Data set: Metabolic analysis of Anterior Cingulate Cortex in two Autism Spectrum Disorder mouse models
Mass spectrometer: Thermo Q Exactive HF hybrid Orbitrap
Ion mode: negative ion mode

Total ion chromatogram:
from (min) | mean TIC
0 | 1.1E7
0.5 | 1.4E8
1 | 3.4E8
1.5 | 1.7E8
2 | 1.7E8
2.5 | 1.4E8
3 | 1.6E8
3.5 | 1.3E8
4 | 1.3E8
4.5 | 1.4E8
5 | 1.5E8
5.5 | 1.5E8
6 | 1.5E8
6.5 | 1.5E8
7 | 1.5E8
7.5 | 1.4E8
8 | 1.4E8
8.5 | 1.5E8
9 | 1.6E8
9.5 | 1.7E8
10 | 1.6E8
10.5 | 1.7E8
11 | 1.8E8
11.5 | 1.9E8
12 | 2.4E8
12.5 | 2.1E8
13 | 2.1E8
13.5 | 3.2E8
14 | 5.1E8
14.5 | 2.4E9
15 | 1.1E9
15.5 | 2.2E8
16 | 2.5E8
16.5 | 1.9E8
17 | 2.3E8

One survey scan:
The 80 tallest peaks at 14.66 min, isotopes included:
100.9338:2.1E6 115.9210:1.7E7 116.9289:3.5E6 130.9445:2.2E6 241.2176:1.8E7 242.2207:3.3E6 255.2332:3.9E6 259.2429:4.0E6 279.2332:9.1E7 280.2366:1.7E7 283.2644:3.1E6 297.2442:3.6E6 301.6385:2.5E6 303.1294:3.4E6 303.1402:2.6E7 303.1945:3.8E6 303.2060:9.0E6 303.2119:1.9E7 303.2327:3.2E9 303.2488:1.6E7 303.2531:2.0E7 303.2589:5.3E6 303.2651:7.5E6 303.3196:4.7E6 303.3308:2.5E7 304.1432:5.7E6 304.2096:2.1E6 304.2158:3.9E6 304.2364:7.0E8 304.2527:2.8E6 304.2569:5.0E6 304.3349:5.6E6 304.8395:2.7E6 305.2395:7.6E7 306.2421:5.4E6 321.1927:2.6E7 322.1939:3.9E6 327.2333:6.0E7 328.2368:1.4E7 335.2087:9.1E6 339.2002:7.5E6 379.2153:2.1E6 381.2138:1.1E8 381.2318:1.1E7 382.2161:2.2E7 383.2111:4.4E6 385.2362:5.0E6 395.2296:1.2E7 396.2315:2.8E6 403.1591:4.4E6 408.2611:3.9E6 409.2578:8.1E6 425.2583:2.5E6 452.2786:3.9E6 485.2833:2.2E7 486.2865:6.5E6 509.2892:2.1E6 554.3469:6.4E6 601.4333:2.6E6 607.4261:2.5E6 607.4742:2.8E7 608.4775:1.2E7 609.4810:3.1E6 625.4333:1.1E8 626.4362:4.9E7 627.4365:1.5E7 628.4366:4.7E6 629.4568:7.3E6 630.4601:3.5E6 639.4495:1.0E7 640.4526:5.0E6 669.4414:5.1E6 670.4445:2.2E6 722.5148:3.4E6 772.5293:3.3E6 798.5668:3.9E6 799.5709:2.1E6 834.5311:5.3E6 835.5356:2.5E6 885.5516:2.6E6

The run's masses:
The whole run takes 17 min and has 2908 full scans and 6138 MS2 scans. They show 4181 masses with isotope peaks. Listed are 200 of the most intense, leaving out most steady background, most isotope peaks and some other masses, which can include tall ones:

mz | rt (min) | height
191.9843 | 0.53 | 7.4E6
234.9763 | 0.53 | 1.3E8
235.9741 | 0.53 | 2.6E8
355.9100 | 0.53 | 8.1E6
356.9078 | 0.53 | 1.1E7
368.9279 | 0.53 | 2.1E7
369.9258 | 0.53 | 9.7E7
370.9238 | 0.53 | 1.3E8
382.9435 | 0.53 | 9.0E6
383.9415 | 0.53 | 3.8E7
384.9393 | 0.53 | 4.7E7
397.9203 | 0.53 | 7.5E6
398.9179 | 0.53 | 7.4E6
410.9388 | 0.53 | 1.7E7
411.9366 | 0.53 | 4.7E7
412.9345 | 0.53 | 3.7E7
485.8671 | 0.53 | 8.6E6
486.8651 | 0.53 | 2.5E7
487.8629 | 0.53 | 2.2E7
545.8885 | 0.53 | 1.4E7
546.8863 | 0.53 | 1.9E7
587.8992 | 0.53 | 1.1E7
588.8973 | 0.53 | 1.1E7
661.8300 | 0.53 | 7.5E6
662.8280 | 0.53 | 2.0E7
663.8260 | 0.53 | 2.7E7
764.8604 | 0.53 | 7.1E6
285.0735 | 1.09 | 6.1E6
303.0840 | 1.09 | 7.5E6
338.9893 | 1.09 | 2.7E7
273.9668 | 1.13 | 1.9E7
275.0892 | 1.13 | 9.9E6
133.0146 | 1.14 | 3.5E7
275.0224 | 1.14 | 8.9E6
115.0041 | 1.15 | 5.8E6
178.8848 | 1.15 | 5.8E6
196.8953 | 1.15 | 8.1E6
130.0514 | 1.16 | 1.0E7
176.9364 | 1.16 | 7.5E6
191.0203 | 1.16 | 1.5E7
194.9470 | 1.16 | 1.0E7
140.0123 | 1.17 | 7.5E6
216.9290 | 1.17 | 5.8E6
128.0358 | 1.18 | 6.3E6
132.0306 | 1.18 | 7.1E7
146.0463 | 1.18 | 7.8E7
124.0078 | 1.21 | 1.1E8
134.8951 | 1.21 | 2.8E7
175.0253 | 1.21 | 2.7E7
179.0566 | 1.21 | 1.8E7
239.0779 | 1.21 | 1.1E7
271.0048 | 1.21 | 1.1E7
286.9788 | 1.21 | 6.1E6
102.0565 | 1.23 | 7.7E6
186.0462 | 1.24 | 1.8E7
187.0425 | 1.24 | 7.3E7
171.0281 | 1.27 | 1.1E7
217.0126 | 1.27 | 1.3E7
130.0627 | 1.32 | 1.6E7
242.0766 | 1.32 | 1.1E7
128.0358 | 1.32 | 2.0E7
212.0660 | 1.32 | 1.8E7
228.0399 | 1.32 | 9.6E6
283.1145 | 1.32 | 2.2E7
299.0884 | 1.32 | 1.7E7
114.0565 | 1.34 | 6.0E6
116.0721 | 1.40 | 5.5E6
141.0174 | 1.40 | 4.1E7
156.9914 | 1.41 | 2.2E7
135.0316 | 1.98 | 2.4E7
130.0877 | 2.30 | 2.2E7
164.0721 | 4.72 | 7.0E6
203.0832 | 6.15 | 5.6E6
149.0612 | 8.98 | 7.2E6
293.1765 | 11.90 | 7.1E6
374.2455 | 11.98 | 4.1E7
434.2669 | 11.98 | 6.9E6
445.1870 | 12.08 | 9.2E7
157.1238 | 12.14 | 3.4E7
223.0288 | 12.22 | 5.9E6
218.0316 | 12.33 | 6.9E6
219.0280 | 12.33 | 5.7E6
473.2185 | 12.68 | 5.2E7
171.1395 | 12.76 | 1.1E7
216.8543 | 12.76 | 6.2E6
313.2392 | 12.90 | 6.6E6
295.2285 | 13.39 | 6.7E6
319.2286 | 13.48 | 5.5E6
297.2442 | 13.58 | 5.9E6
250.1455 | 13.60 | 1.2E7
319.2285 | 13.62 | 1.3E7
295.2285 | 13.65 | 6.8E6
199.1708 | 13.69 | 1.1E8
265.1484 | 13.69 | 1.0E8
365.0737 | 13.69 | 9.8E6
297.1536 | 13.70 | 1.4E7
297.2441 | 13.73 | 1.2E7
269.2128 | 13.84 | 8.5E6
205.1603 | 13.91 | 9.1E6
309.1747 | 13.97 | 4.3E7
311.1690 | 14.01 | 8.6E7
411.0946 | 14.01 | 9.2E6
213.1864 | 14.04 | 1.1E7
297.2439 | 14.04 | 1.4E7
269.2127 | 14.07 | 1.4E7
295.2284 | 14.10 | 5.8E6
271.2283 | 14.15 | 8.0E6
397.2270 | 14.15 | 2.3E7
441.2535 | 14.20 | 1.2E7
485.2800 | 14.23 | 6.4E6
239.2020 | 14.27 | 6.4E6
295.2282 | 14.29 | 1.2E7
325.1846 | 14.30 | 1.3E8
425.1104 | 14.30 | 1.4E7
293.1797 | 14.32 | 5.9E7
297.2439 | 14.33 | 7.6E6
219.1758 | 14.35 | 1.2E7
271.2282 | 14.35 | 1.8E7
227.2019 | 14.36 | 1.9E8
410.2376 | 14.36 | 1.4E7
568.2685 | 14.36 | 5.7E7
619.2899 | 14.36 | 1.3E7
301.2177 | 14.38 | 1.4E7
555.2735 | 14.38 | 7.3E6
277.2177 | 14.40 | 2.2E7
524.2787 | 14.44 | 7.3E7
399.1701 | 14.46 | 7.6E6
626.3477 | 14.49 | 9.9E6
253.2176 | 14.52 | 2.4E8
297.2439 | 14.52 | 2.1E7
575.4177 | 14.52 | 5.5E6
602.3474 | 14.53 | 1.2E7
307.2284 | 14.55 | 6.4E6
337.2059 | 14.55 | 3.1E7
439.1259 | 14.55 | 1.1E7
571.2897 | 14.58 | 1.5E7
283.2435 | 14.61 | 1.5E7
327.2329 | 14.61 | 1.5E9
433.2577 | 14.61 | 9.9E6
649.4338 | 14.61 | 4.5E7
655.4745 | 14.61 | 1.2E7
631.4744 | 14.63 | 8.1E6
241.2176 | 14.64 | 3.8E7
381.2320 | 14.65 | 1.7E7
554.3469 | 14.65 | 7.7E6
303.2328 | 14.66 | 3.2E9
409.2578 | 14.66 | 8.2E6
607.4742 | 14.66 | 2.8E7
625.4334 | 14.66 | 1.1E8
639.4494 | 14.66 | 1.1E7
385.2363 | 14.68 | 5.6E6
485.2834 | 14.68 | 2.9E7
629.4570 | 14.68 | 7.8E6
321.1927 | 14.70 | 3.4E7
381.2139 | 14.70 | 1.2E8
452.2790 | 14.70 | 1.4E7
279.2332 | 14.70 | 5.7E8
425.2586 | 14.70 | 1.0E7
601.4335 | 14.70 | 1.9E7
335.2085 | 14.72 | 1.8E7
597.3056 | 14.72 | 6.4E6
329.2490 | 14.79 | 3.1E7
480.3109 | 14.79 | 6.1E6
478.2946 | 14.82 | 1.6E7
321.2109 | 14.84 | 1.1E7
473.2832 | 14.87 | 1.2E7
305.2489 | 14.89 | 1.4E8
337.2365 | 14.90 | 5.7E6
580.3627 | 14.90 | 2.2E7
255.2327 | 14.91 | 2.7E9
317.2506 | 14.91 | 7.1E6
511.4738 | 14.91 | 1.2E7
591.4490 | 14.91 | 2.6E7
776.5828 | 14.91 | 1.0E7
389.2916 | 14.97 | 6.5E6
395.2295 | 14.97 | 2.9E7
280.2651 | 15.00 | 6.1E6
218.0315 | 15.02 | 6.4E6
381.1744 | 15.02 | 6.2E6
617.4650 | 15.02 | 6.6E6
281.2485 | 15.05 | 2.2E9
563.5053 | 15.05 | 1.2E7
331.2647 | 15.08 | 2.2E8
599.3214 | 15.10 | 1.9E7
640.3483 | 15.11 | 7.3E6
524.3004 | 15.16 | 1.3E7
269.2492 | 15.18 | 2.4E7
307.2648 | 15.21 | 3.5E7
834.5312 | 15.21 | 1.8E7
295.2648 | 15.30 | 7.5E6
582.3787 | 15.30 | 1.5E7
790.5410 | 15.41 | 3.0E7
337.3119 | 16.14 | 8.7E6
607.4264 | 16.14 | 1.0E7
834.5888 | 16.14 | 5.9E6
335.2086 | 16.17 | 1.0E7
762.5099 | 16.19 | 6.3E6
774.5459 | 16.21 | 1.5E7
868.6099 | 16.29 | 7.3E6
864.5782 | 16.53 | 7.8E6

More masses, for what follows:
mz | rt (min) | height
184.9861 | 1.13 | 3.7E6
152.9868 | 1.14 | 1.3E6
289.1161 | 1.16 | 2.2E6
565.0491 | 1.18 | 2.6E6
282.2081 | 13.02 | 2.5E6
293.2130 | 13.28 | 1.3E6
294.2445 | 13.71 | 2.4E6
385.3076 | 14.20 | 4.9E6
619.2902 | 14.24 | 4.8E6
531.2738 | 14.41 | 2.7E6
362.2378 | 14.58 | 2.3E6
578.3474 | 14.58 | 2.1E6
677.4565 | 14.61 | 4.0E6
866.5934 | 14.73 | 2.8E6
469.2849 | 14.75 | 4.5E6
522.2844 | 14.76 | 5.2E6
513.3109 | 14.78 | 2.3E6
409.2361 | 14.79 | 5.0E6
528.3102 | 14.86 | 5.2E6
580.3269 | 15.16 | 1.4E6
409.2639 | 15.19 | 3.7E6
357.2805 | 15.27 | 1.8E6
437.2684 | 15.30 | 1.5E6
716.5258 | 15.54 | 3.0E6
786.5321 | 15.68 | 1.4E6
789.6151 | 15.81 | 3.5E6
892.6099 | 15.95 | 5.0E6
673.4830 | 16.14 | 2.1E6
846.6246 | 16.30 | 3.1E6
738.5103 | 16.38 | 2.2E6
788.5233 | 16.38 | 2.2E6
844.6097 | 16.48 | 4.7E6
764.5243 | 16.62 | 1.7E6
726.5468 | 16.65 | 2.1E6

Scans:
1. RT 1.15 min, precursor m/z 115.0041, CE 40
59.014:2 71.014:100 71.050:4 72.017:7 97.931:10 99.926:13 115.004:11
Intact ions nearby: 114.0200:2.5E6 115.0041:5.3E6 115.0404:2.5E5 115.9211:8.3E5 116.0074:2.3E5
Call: [M-H]- of C4H4O4; best candidate, uncertain: Fumaric acid, O=C(O)C=CC(=O)O.
Chance of each structure for C4H4O4 [M-H]-:
Fumaric acid, O=C(O)C=CC(=O)O: 0.66
other: 0.34
Assigned peaks:
71.014 C3H3O2- (CO2 lost)
115.004 C4H3O4- precursor

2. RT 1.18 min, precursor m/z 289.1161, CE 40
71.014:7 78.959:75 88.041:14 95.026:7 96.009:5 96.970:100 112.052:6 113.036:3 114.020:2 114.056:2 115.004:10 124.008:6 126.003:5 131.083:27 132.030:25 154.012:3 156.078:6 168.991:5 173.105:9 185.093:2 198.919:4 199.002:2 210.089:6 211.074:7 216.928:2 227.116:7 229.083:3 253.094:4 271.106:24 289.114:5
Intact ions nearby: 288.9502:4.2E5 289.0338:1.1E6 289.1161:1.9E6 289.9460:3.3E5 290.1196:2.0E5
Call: [M-H]- of C10H18N4O6, probably Argininosuccinic acid, N=C(NCCCC(N)C(=O)O)NC(CC(=O)O)C(=O)O. Some main peaks are unassigned, so the spectrum may be mixed.

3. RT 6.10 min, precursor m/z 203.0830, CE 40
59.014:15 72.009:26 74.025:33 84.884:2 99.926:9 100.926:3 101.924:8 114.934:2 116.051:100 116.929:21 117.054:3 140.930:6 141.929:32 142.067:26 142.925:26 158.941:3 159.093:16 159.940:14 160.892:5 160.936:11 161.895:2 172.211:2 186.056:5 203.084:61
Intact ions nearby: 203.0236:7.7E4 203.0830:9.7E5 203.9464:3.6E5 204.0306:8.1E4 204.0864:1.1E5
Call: [M-H]- of C11H12N2O2, probably Tryptophan, NC(Cc1c[nH]c2ccccc12)C(=O)O.
Chance of each structure for C11H12N2O2 [M-H]-:
Tryptophan, NC(Cc1c[nH]c2ccccc12)C(=O)O: 0.83
3-amino-3-(1H-indol-3-yl)propanoic acid, NC(CC(=O)O)c1c[nH]c2ccccc12: 0.03
other: 0.14
Assigned peaks:
59.014 C2H3O2- acetate or sugar cross-ring ion
72.009 C2H2NO2- (C9H9N lost)
74.025 C2H4NO2- glycinate
116.051 C8H6N- (*c1c[nH]c2ccccc12)
142.067 C10H8N- (CH3NO2 lost)
159.093 C10H11N2- (CO2 lost)
186.056 C11H8NO2- (NH3 lost)
203.084 C11H11N2O2- precursor

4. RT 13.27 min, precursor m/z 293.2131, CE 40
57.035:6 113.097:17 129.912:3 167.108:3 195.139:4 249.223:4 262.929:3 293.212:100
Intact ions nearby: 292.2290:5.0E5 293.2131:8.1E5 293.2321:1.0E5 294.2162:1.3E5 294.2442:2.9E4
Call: Tentatively the lipid FA 18:3;O (C18H30O3, [M-H]-).
Assigned peaks:
57.035 C3H5O-
113.097 C7H13O- (C11H16O2 lost)
167.108 C10H15O2- (C8H14O lost)
195.139 C12H19O2- (C6H10O lost)
249.223 C17H29O- (CO2 lost)
293.212 C18H29O3- precursor

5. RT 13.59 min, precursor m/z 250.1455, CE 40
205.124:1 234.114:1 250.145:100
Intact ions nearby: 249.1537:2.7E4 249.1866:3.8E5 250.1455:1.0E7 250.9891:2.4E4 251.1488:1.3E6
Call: Tentatively 2,6-Di-tert-butyl-4-nitrophenol, CC(C)(C)c1cc([N+](=O)[O-])cc(C(C)(C)C)c1O or a related isomer (C14H21NO3, [M-H]-).
Chance of each structure for C14H21NO3 [M-H]-:
2,6-Di-tert-butyl-4-nitrophenol, CC(C)(C)c1cc([N+](=O)[O-])cc(C(C)(C)C)c1O: 0.23
2,4-di-tert-butyl-6-nitrophenol, CC(C)(C)c1cc([N+](=O)[O-])c(O)c(C(C)(C)C)c1: 0.13
2,4-ditert-butyl-5-nitrophenol, CC(C)(C)c1cc(C(C)(C)C)c([N+](=O)[O-])cc1O: 0.07
other: 0.57
Assigned peaks:
205.124 C13H17O2- (CH3NO lost)
234.114 C13H16NO3- (CH4 lost)
250.145 C14H20NO3- precursor

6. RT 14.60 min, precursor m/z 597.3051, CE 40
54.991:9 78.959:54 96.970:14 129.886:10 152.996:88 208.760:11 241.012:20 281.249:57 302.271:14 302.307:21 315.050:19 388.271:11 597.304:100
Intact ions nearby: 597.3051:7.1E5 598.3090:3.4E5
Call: lysophosphatidylinositol; LPI 18:1; C27H51O12P; [M-H]-. The chain is known only by its carbons and double bonds.
Assigned peaks:
78.959 O3P-
96.970 H2O4P-
152.996 C3H6O5P-
241.012 C6H10O8P-
281.249 C18H33O2-
315.050 C9H16O10P-
597.304 C27H50O12P- precursor

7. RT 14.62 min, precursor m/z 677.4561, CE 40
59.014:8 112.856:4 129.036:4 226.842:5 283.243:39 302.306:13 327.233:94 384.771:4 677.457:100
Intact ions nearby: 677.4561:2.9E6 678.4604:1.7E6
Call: Tentatively the lipid PA O-36:6 (C39H67O7P, [M-H]-).
Assigned peaks:
59.014 C2H3O2-
327.233 C22H31O2-
677.457 C39H66O7P- precursor

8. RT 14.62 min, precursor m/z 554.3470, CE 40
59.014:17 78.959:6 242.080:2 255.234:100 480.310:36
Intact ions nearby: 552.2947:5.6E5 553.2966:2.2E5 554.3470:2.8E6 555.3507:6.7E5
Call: Probably LPC 16:0, C24H50NO7P, as [M+CH3COO]-.
Assigned peaks:
59.014 C2H3O2-
78.959 O3P-
255.234 C16H31O2-
480.310 C23H47NO7P- (C3H6O2 lost)

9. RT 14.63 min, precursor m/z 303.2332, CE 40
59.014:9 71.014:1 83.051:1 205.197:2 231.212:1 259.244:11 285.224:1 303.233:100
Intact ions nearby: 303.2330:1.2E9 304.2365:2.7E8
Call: FA 20:4, C20H32O2, [M-H]- (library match). The chain is known only by its carbons and double bonds.
Assigned peaks:
59.014 C2H3O2-
71.014 C3H3O2-
83.051 C5H7O-
205.197 C15H25- (C5H6O2 lost)
231.212 C17H27- (C3H4O2 lost)
259.244 C19H31- (CO2 lost)
303.233 C20H31O2- precursor

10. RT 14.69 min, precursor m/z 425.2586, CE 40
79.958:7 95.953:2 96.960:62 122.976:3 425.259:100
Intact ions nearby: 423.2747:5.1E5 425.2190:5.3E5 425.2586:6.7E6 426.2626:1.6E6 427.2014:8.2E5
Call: Tentatively 2-[2-(2-tetradecoxyethoxy)ethoxy]ethyl hydrogen sulfate, CCCCCCCCCCCCCCOCCOCCOCCOS(=O)(=O)O or a related isomer (C20H42O7S, [M-H]-).
Assigned peaks:
96.960 HO4S-
122.976 C2H3O4S-
425.259 C20H41O7S- precursor

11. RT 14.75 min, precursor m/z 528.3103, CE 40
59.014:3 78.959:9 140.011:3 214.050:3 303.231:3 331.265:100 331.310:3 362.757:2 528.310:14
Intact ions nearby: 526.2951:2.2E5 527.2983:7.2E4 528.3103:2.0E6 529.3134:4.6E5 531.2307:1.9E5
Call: LPE 22:4, C27H48NO7P, [M-H]-; lysophosphatidylethanolamine by its class-specific fragments. Double-bond position and branching are not determined.
Assigned peaks:
78.959 O3P-
331.265 C22H35O2- (C5H12NO5P lost)
528.310 C27H47NO7P- precursor

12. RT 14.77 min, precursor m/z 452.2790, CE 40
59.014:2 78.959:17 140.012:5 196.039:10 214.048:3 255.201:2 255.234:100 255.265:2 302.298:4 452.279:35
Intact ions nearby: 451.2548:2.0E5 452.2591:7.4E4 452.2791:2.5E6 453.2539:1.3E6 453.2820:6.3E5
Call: Lipid: LPE 16:0 (C21H44NO7P, [M-H]-).
Assigned peaks:
78.959 O3P-
140.012 C2H7NO4P-
196.039 C5H11NO5P-
255.234 C16H31O2- (C5H12NO5P lost)
452.279 C21H43NO7P- precursor

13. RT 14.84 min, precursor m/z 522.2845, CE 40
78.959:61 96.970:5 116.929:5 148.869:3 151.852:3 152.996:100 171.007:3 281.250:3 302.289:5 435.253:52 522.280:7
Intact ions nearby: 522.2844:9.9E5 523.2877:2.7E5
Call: [M-H]- of LPS 18:1, C24H46NO9P; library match, given at the level the spectrum supports.
Assigned peaks:
78.959 O3P-
96.970 H2O4P-
152.996 C3H6O5P-
171.007 C3H8O6P-
435.253 C21H40O7P- (C3H5NO2 lost)
522.280 C24H45NO9P- precursor

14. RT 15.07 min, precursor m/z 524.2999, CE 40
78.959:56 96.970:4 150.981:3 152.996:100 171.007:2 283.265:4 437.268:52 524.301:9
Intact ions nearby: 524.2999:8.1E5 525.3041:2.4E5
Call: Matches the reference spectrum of LPS 18:0: C24H48NO9P, ion [M-H]-.
Assigned peaks:
78.959 O3P-
152.996 C3H6O5P-
171.007 C3H8O6P-
283.265 C18H35O2-
437.268 C21H42O7P- (C3H5NO2 lost)
524.301 C24H47NO9P- precursor

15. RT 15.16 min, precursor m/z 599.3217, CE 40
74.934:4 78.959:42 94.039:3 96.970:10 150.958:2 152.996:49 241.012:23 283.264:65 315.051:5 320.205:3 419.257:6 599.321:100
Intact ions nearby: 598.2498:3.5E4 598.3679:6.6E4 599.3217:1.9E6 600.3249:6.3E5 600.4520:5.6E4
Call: LPI 18:0, C27H53O12P, [M-H]-; lysophosphatidylinositol by its class-specific fragments.
Assigned peaks:
78.959 O3P-
96.970 H2O4P-
152.996 C3H6O5P-
241.012 C6H10O8P-
283.264 C18H35O2-
419.257 C21H40O6P- (C6H12O6 lost)
599.321 C27H52O12P- precursor

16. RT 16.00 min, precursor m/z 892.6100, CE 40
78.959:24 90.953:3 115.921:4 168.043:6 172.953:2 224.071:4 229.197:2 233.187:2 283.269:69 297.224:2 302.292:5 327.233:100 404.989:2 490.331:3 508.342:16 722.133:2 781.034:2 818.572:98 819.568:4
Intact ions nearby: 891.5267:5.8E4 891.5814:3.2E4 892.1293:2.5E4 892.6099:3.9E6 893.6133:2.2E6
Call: PC 40:6, C48H84NO8P, [M+CH3COO]- (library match).
Assigned peaks:
168.043 C4H11NO4P-
224.071 C7H15NO5P-
229.197 C17H25-
327.233 C22H31O2-
508.342 C25H51NO7P-
818.572 C47H81NO8P- (C3H6O2 lost)

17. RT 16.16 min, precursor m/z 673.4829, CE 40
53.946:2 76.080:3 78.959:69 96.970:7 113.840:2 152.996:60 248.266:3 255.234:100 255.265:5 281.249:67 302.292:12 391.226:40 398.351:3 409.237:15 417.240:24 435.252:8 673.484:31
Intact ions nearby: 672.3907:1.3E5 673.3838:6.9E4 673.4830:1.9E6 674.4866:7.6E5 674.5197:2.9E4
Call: Lipid: PA 16:0_18:1 (C37H71O8P, [M-H]-). Double-bond positions are not determined.
Assigned peaks:
78.959 O3P-
96.970 H2O4P-
152.996 C3H6O5P-
255.234 C16H31O2-
281.249 C18H33O2-
391.226 C19H36O6P-
409.237 C19H38O7P-
435.252 C21H40O7P-
673.484 C37H70O8P- precursor

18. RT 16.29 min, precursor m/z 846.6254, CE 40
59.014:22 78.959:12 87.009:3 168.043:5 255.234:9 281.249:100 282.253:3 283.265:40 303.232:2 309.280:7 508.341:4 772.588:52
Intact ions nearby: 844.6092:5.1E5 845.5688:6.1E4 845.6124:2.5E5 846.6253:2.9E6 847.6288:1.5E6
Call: The fragments point to phosphatidylcholine: PC 18:0_18:1, C44H86NO8P, [M+CH3COO]-.
Assigned peaks:
59.014 C2H3O2-
78.959 O3P-
168.043 C4H11NO4P-
255.234 C16H31O2-
281.249 C18H33O2-
283.265 C18H35O2-
309.280 C20H37O2-
772.588 C43H83NO8P- (C3H6O2 lost)

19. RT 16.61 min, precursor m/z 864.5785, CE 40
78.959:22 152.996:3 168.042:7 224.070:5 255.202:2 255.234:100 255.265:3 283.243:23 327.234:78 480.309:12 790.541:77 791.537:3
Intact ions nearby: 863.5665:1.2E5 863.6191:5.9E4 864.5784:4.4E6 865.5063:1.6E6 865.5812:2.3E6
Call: Level 3: PC 16:0_22:6 | C46H80NO8P | [M+CH3COO]-.
Assigned peaks:
78.959 O3P-
224.070 C7H15NO5P-
255.234 C16H31O2-
327.234 C22H31O2-
480.309 C27H44O7-•
790.541 C45H77NO8P- (C3H6O2 lost)

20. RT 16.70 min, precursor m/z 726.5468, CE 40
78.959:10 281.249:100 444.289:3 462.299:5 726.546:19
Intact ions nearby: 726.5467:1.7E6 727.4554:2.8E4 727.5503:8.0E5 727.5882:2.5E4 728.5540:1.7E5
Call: [M-H]- of PE O-36:3, C41H78NO7P.
Assigned peaks:
78.959 O3P-
281.249 C18H33O2-
726.546 C41H77NO7P- precursor

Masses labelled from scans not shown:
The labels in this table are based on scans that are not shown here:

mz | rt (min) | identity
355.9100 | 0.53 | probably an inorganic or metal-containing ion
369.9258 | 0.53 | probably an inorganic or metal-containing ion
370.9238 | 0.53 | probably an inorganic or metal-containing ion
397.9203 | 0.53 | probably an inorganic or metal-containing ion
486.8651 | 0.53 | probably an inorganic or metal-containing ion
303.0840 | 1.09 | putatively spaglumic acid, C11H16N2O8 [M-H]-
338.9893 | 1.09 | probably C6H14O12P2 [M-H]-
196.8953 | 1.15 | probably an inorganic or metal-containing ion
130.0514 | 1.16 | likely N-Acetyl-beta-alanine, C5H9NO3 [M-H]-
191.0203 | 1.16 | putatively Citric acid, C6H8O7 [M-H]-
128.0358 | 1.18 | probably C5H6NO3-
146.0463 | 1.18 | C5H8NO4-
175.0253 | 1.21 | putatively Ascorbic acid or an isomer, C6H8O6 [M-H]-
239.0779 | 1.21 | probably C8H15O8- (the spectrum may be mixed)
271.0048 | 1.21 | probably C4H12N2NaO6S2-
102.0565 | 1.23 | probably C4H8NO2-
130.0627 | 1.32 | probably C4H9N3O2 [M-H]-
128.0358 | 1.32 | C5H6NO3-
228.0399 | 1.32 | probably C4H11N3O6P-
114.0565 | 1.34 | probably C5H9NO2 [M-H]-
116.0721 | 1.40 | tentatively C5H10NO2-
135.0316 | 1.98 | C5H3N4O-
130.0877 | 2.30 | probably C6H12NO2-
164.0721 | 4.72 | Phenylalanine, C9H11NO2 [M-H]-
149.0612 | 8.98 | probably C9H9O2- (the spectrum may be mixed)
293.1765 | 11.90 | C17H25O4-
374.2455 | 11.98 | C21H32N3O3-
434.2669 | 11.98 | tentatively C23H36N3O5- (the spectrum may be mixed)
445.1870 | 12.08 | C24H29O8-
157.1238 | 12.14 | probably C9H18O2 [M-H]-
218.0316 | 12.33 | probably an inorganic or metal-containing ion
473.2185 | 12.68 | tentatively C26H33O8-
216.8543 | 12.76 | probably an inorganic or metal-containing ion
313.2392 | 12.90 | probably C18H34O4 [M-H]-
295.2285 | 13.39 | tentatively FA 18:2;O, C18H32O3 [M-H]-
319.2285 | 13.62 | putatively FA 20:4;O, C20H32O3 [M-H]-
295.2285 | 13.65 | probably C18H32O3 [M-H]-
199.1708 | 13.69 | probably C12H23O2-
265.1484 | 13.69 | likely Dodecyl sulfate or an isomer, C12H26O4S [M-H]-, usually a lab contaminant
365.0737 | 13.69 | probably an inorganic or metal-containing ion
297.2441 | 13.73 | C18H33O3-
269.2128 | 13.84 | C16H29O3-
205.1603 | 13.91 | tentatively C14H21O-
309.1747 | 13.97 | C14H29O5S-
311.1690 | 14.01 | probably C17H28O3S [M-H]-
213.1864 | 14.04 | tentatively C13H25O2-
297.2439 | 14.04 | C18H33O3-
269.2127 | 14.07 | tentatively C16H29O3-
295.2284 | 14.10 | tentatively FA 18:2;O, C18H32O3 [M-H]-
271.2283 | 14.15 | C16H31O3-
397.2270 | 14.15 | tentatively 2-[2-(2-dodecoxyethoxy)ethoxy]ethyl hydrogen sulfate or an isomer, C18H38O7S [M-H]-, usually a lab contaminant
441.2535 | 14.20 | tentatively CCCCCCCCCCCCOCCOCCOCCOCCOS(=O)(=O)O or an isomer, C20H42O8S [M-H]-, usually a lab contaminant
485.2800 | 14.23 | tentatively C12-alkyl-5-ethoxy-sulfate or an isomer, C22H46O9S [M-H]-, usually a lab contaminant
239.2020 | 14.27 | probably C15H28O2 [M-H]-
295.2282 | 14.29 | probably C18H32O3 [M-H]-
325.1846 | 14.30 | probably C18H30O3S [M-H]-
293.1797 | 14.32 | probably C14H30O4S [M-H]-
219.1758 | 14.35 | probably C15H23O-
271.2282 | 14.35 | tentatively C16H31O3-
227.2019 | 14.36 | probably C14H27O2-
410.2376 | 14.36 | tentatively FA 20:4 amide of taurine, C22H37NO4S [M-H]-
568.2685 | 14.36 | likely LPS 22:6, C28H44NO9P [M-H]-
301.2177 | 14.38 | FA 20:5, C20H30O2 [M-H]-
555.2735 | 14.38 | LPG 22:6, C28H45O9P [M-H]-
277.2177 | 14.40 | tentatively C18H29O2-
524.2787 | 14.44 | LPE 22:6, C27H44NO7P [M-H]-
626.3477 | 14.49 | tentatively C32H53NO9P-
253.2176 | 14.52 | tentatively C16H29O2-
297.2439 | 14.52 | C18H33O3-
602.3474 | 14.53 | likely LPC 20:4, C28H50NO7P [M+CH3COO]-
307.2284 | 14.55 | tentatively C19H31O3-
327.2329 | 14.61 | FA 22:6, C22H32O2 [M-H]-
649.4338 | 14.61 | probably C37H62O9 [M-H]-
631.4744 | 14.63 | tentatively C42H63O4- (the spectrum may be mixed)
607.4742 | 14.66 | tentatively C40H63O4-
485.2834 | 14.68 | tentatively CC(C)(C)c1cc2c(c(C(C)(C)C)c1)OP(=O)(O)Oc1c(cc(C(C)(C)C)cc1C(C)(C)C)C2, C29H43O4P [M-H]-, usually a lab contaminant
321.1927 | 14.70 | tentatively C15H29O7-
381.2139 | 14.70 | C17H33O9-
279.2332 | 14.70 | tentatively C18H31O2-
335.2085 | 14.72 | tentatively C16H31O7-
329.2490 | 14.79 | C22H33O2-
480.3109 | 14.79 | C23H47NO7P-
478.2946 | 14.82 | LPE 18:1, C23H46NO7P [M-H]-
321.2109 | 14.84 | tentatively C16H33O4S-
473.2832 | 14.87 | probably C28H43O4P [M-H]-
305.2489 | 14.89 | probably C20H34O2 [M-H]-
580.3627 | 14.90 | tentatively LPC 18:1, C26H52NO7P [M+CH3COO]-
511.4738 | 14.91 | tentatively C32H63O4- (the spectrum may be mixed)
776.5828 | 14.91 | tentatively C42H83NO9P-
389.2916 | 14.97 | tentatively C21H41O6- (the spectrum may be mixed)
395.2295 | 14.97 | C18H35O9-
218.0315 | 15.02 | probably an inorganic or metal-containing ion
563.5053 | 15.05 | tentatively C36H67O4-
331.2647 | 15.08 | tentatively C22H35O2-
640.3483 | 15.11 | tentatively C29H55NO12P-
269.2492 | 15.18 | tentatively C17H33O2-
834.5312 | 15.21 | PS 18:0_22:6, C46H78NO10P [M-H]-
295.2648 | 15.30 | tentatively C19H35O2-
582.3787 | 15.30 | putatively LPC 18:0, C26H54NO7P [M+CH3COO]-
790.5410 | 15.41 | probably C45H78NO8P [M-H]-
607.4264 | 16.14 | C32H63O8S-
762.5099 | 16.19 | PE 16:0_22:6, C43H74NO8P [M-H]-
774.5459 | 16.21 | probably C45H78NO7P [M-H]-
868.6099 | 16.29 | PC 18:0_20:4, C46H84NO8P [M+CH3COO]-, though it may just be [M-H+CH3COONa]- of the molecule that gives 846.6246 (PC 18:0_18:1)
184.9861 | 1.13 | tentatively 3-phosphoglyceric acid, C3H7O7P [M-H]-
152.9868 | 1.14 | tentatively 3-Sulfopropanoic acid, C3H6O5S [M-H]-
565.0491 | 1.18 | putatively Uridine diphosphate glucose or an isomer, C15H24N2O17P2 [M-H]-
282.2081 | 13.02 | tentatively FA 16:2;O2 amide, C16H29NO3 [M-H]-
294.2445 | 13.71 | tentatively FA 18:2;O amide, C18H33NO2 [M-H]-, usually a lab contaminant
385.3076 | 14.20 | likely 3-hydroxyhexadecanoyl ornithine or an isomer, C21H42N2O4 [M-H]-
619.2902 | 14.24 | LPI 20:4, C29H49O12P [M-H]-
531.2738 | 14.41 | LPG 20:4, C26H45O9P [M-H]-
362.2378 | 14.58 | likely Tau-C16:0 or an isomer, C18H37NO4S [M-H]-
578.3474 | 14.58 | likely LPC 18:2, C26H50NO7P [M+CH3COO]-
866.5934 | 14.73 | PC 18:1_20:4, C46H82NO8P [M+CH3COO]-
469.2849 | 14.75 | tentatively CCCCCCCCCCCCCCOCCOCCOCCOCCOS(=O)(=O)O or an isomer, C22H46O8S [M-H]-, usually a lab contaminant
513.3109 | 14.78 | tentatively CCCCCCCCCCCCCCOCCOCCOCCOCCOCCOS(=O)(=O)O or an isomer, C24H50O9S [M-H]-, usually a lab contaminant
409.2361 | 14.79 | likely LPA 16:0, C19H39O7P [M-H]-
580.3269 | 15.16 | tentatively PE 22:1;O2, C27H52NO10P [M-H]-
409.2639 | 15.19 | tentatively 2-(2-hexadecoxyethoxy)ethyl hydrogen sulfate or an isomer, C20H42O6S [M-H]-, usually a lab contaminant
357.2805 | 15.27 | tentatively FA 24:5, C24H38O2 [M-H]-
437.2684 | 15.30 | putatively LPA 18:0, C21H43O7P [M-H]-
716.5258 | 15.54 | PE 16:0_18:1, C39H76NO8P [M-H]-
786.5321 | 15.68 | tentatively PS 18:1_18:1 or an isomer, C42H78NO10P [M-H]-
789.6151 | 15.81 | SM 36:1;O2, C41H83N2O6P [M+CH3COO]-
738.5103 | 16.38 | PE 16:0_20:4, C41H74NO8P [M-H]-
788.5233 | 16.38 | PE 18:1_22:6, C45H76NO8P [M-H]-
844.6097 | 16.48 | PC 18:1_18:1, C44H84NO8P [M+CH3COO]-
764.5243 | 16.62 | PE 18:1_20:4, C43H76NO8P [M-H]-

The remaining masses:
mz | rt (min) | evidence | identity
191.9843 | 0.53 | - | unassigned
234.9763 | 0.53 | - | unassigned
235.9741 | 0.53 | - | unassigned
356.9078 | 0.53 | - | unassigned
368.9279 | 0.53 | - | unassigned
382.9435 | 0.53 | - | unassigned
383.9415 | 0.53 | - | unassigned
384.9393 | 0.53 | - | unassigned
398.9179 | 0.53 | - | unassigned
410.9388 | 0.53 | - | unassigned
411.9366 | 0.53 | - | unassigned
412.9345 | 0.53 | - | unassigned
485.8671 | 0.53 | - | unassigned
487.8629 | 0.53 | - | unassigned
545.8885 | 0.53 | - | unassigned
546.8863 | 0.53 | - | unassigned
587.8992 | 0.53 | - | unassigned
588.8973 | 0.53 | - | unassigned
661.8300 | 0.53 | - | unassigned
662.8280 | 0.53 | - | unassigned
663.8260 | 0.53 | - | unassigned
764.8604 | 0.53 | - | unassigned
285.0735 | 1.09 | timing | probably [M-H-H2O]- of the molecule that gives 303.0840 (putatively spaglumic acid)
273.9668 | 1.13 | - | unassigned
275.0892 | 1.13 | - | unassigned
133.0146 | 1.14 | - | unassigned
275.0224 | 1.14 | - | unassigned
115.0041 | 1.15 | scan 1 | tentatively Fumaric acid, C4H4O4 [M-H]-
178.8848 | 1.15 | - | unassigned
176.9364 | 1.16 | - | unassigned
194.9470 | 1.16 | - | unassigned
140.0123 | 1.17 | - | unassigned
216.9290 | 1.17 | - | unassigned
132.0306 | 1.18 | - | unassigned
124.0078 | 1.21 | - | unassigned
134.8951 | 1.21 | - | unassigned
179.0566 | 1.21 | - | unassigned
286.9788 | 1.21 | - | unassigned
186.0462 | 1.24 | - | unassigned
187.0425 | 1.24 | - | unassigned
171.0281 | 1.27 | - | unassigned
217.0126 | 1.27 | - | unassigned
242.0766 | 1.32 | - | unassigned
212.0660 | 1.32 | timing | probably [M-H+CH3COONa]- of the molecule that gives 130.0627 (C4H9N3O2)
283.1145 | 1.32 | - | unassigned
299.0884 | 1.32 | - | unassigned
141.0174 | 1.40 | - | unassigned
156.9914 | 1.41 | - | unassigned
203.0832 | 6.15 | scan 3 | likely Tryptophan, C11H12N2O2 [M-H]-
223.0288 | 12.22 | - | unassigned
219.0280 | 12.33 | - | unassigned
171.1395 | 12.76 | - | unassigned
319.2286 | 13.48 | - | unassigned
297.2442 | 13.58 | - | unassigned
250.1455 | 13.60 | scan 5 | tentatively 2,6-Di-tert-butyl-4-nitrophenol or an isomer, C14H21NO3 [M-H]-, usually a lab contaminant
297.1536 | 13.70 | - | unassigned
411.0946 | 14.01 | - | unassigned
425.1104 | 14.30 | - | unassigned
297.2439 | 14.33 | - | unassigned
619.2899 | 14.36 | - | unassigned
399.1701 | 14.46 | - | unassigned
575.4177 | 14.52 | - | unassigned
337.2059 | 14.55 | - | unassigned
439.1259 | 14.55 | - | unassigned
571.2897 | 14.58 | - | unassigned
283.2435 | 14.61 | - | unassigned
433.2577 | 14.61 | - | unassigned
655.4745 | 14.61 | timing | probably [2M-H]- of the molecule that gives 327.2329 (FA 22:6)
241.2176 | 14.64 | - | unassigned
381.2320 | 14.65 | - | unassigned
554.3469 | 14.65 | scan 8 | likely LPC 16:0, C24H50NO7P [M+CH3COO]-
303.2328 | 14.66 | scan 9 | putatively FA 20:4, C20H32O2 [M-H]-
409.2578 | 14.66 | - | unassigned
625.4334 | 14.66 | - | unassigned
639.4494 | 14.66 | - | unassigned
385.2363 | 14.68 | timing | probably [M-H+CH3COONa]- of the molecule that gives 303.2328 (putatively FA 20:4)
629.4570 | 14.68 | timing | probably [2M+Na-2H]- of the molecule that gives 303.2328 (putatively FA 20:4)
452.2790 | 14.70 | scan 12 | LPE 16:0, C21H44NO7P [M-H]-
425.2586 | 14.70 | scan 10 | tentatively 2-[2-(2-tetradecoxyethoxy)ethoxy]ethyl hydrogen sulfate or an isomer, C20H42O7S [M-H]-, usually a lab contaminant
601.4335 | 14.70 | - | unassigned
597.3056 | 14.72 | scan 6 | LPI 18:1, C27H51O12P [M-H]-
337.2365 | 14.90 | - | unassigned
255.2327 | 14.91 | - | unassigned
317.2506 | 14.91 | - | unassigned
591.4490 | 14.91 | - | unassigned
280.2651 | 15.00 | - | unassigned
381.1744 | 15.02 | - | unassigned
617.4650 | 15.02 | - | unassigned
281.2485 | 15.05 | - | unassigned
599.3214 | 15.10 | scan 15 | LPI 18:0, C27H53O12P [M-H]-
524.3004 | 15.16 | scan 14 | putatively LPS 18:0, C24H48NO9P [M-H]-
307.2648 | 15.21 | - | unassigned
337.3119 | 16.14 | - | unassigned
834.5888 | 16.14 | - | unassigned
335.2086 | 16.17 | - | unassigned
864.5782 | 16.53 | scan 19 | PC 16:0_22:6, C46H80NO8P [M+CH3COO]-
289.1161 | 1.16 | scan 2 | likely Argininosuccinic acid, C10H18N4O6 [M-H]- (the spectrum may be mixed)
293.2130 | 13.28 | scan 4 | tentatively FA 18:3;O, C18H30O3 [M-H]-
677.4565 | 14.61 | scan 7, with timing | tentatively PA O-36:6, C39H67O7P [M-H]-, though it may just be [2M+Na-2H]- of the molecule that gives 327.2329 (FA 22:6)
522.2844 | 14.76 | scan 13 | putatively LPS 18:1, C24H46NO9P [M-H]-
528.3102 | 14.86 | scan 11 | LPE 22:4, C27H48NO7P [M-H]-
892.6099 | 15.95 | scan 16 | putatively PC 40:6, C48H84NO8P [M+CH3COO]-
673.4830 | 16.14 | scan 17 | PA 16:0_18:1, C37H71O8P [M-H]-
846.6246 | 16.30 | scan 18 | PC 18:0_18:1, C44H86NO8P [M+CH3COO]-
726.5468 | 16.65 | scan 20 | PE O-36:3, C41H78NO7P [M-H]-

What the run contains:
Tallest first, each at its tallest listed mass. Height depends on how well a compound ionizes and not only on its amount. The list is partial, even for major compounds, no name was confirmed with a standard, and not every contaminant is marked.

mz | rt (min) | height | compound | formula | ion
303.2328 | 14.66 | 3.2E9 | putatively FA 20:4 | C20H32O2 | [M-H]-
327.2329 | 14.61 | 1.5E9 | FA 22:6 | C22H32O2 | [M-H]-
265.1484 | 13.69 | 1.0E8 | likely Dodecyl sulfate or an isomer, usually a lab contaminant | C12H26O4S | [M-H]-
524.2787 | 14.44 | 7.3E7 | LPE 22:6 | C27H44NO7P | [M-H]-
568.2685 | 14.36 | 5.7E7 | likely LPS 22:6 | C28H44NO9P | [M-H]-
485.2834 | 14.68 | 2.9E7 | tentatively CC(C)(C)c1cc2c(c(C(C)(C)C)c1)OP(=O)(O)Oc1c(cc(C(C)(C)C)cc1C(C)(C)C)C2, usually a lab contaminant | C29H43O4P | [M-H]-
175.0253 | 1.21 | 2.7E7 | putatively Ascorbic acid or an isomer | C6H8O6 | [M-H]-
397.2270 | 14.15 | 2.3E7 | tentatively 2-[2-(2-dodecoxyethoxy)ethoxy]ethyl hydrogen sulfate or an isomer, usually a lab contaminant | C18H38O7S | [M-H]-
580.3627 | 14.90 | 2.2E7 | tentatively LPC 18:1 | C26H52NO7P | [M+CH3COO]-
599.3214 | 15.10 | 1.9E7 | LPI 18:0 | C27H53O12P | [M-H]-
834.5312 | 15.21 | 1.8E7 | PS 18:0_22:6 | C46H78NO10P | [M-H]-
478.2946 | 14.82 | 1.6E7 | LPE 18:1 | C23H46NO7P | [M-H]-
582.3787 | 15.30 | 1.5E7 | putatively LPC 18:0 | C26H54NO7P | [M+CH3COO]-
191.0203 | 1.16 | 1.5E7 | putatively Citric acid | C6H8O7 | [M-H]-
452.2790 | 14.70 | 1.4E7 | LPE 16:0 | C21H44NO7P | [M-H]-
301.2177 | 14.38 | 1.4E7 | FA 20:5 | C20H30O2 | [M-H]-
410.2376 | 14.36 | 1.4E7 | tentatively FA 20:4 amide of taurine | C22H37NO4S | [M-H]-
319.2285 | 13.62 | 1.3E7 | putatively FA 20:4;O | C20H32O3 | [M-H]-
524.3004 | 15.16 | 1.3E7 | putatively LPS 18:0 | C24H48NO9P | [M-H]-
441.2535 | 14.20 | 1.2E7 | tentatively CCCCCCCCCCCCOCCOCCOCCOCCOS(=O)(=O)O or an isomer, usually a lab contaminant | C20H42O8S | [M-H]-
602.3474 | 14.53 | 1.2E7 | likely LPC 20:4 | C28H50NO7P | [M+CH3COO]-
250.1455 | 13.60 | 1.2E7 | tentatively 2,6-Di-tert-butyl-4-nitrophenol or an isomer, usually a lab contaminant | C14H21NO3 | [M-H]-
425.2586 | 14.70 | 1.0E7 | tentatively 2-[2-(2-tetradecoxyethoxy)ethoxy]ethyl hydrogen sulfate or an isomer, usually a lab contaminant | C20H42O7S | [M-H]-
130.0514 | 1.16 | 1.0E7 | likely N-Acetyl-beta-alanine | C5H9NO3 | [M-H]-
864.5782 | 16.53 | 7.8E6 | PC 16:0_22:6 | C46H80NO8P | [M+CH3COO]-
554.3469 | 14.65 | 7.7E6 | likely LPC 16:0 | C24H50NO7P | [M+CH3COO]-
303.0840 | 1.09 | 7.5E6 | putatively spaglumic acid | C11H16N2O8 | [M-H]-
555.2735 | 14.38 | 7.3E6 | LPG 22:6 | C28H45O9P | [M-H]-
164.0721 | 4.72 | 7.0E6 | Phenylalanine | C9H11NO2 | [M-H]-
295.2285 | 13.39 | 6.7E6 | tentatively FA 18:2;O | C18H32O3 | [M-H]-
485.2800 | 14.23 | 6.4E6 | tentatively C12-alkyl-5-ethoxy-sulfate or an isomer, usually a lab contaminant | C22H46O9S | [M-H]-
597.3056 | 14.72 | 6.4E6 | LPI 18:1 | C27H51O12P | [M-H]-
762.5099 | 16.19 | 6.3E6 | PE 16:0_22:6 | C43H74NO8P | [M-H]-
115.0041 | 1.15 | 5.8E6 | tentatively Fumaric acid | C4H4O4 | [M-H]-
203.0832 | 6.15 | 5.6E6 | likely Tryptophan | C11H12N2O2 | [M-H]-
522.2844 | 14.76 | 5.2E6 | putatively LPS 18:1 | C24H46NO9P | [M-H]-
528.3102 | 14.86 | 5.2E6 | LPE 22:4 | C27H48NO7P | [M-H]-
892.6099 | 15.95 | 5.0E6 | putatively PC 40:6 | C48H84NO8P | [M+CH3COO]-
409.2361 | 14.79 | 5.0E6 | likely LPA 16:0 | C19H39O7P | [M-H]-
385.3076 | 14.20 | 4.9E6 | likely 3-hydroxyhexadecanoyl ornithine or an isomer | C21H42N2O4 | [M-H]-
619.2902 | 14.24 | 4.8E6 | LPI 20:4 | C29H49O12P | [M-H]-
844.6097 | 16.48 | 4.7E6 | PC 18:1_18:1 | C44H84NO8P | [M+CH3COO]-
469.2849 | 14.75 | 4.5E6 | tentatively CCCCCCCCCCCCCCOCCOCCOCCOCCOS(=O)(=O)O or an isomer, usually a lab contaminant | C22H46O8S | [M-H]-
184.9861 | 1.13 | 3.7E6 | tentatively 3-phosphoglyceric acid | C3H7O7P | [M-H]-
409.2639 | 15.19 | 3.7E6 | tentatively 2-(2-hexadecoxyethoxy)ethyl hydrogen sulfate or an isomer, usually a lab contaminant | C20H42O6S | [M-H]-
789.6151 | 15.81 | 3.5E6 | SM 36:1;O2 | C41H83N2O6P | [M+CH3COO]-
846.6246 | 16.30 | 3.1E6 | PC 18:0_18:1 | C44H86NO8P | [M+CH3COO]-
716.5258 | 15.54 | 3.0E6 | PE 16:0_18:1 | C39H76NO8P | [M-H]-
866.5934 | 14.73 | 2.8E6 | PC 18:1_20:4 | C46H82NO8P | [M+CH3COO]-
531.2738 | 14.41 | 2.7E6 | LPG 20:4 | C26H45O9P | [M-H]-
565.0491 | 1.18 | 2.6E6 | putatively Uridine diphosphate glucose or an isomer | C15H24N2O17P2 | [M-H]-
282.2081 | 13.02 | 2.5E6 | tentatively FA 16:2;O2 amide | C16H29NO3 | [M-H]-
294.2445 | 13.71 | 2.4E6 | tentatively FA 18:2;O amide, usually a lab contaminant | C18H33NO2 | [M-H]-
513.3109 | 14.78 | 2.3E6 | tentatively CCCCCCCCCCCCCCOCCOCCOCCOCCOCCOS(=O)(=O)O or an isomer, usually a lab contaminant | C24H50O9S | [M-H]-
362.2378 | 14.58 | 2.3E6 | likely Tau-C16:0 or an isomer | C18H37NO4S | [M-H]-
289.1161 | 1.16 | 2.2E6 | likely Argininosuccinic acid (the spectrum may be mixed) | C10H18N4O6 | [M-H]-
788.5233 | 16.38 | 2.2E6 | PE 18:1_22:6 | C45H76NO8P | [M-H]-
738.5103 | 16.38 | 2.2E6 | PE 16:0_20:4 | C41H74NO8P | [M-H]-
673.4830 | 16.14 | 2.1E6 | PA 16:0_18:1 | C37H71O8P | [M-H]-
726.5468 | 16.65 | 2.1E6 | PE O-36:3 | C41H78NO7P | [M-H]-
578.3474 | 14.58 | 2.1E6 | likely LPC 18:2 | C26H50NO7P | [M+CH3COO]-
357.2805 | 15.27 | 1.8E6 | tentatively FA 24:5 | C24H38O2 | [M-H]-
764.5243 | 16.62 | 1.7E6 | PE 18:1_20:4 | C43H76NO8P | [M-H]-
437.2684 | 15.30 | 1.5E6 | putatively LPA 18:0 | C21H43O7P | [M-H]-
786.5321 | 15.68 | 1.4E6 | tentatively PS 18:1_18:1 or an isomer | C42H78NO10P | [M-H]-
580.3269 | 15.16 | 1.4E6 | tentatively PE 22:1;O2 | C27H52NO10P | [M-H]-
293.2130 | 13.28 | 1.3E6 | tentatively FA 18:3;O | C18H30O3 | [M-H]-
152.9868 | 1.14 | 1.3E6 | tentatively 3-Sulfopropanoic acid | C3H6O5S | [M-H]-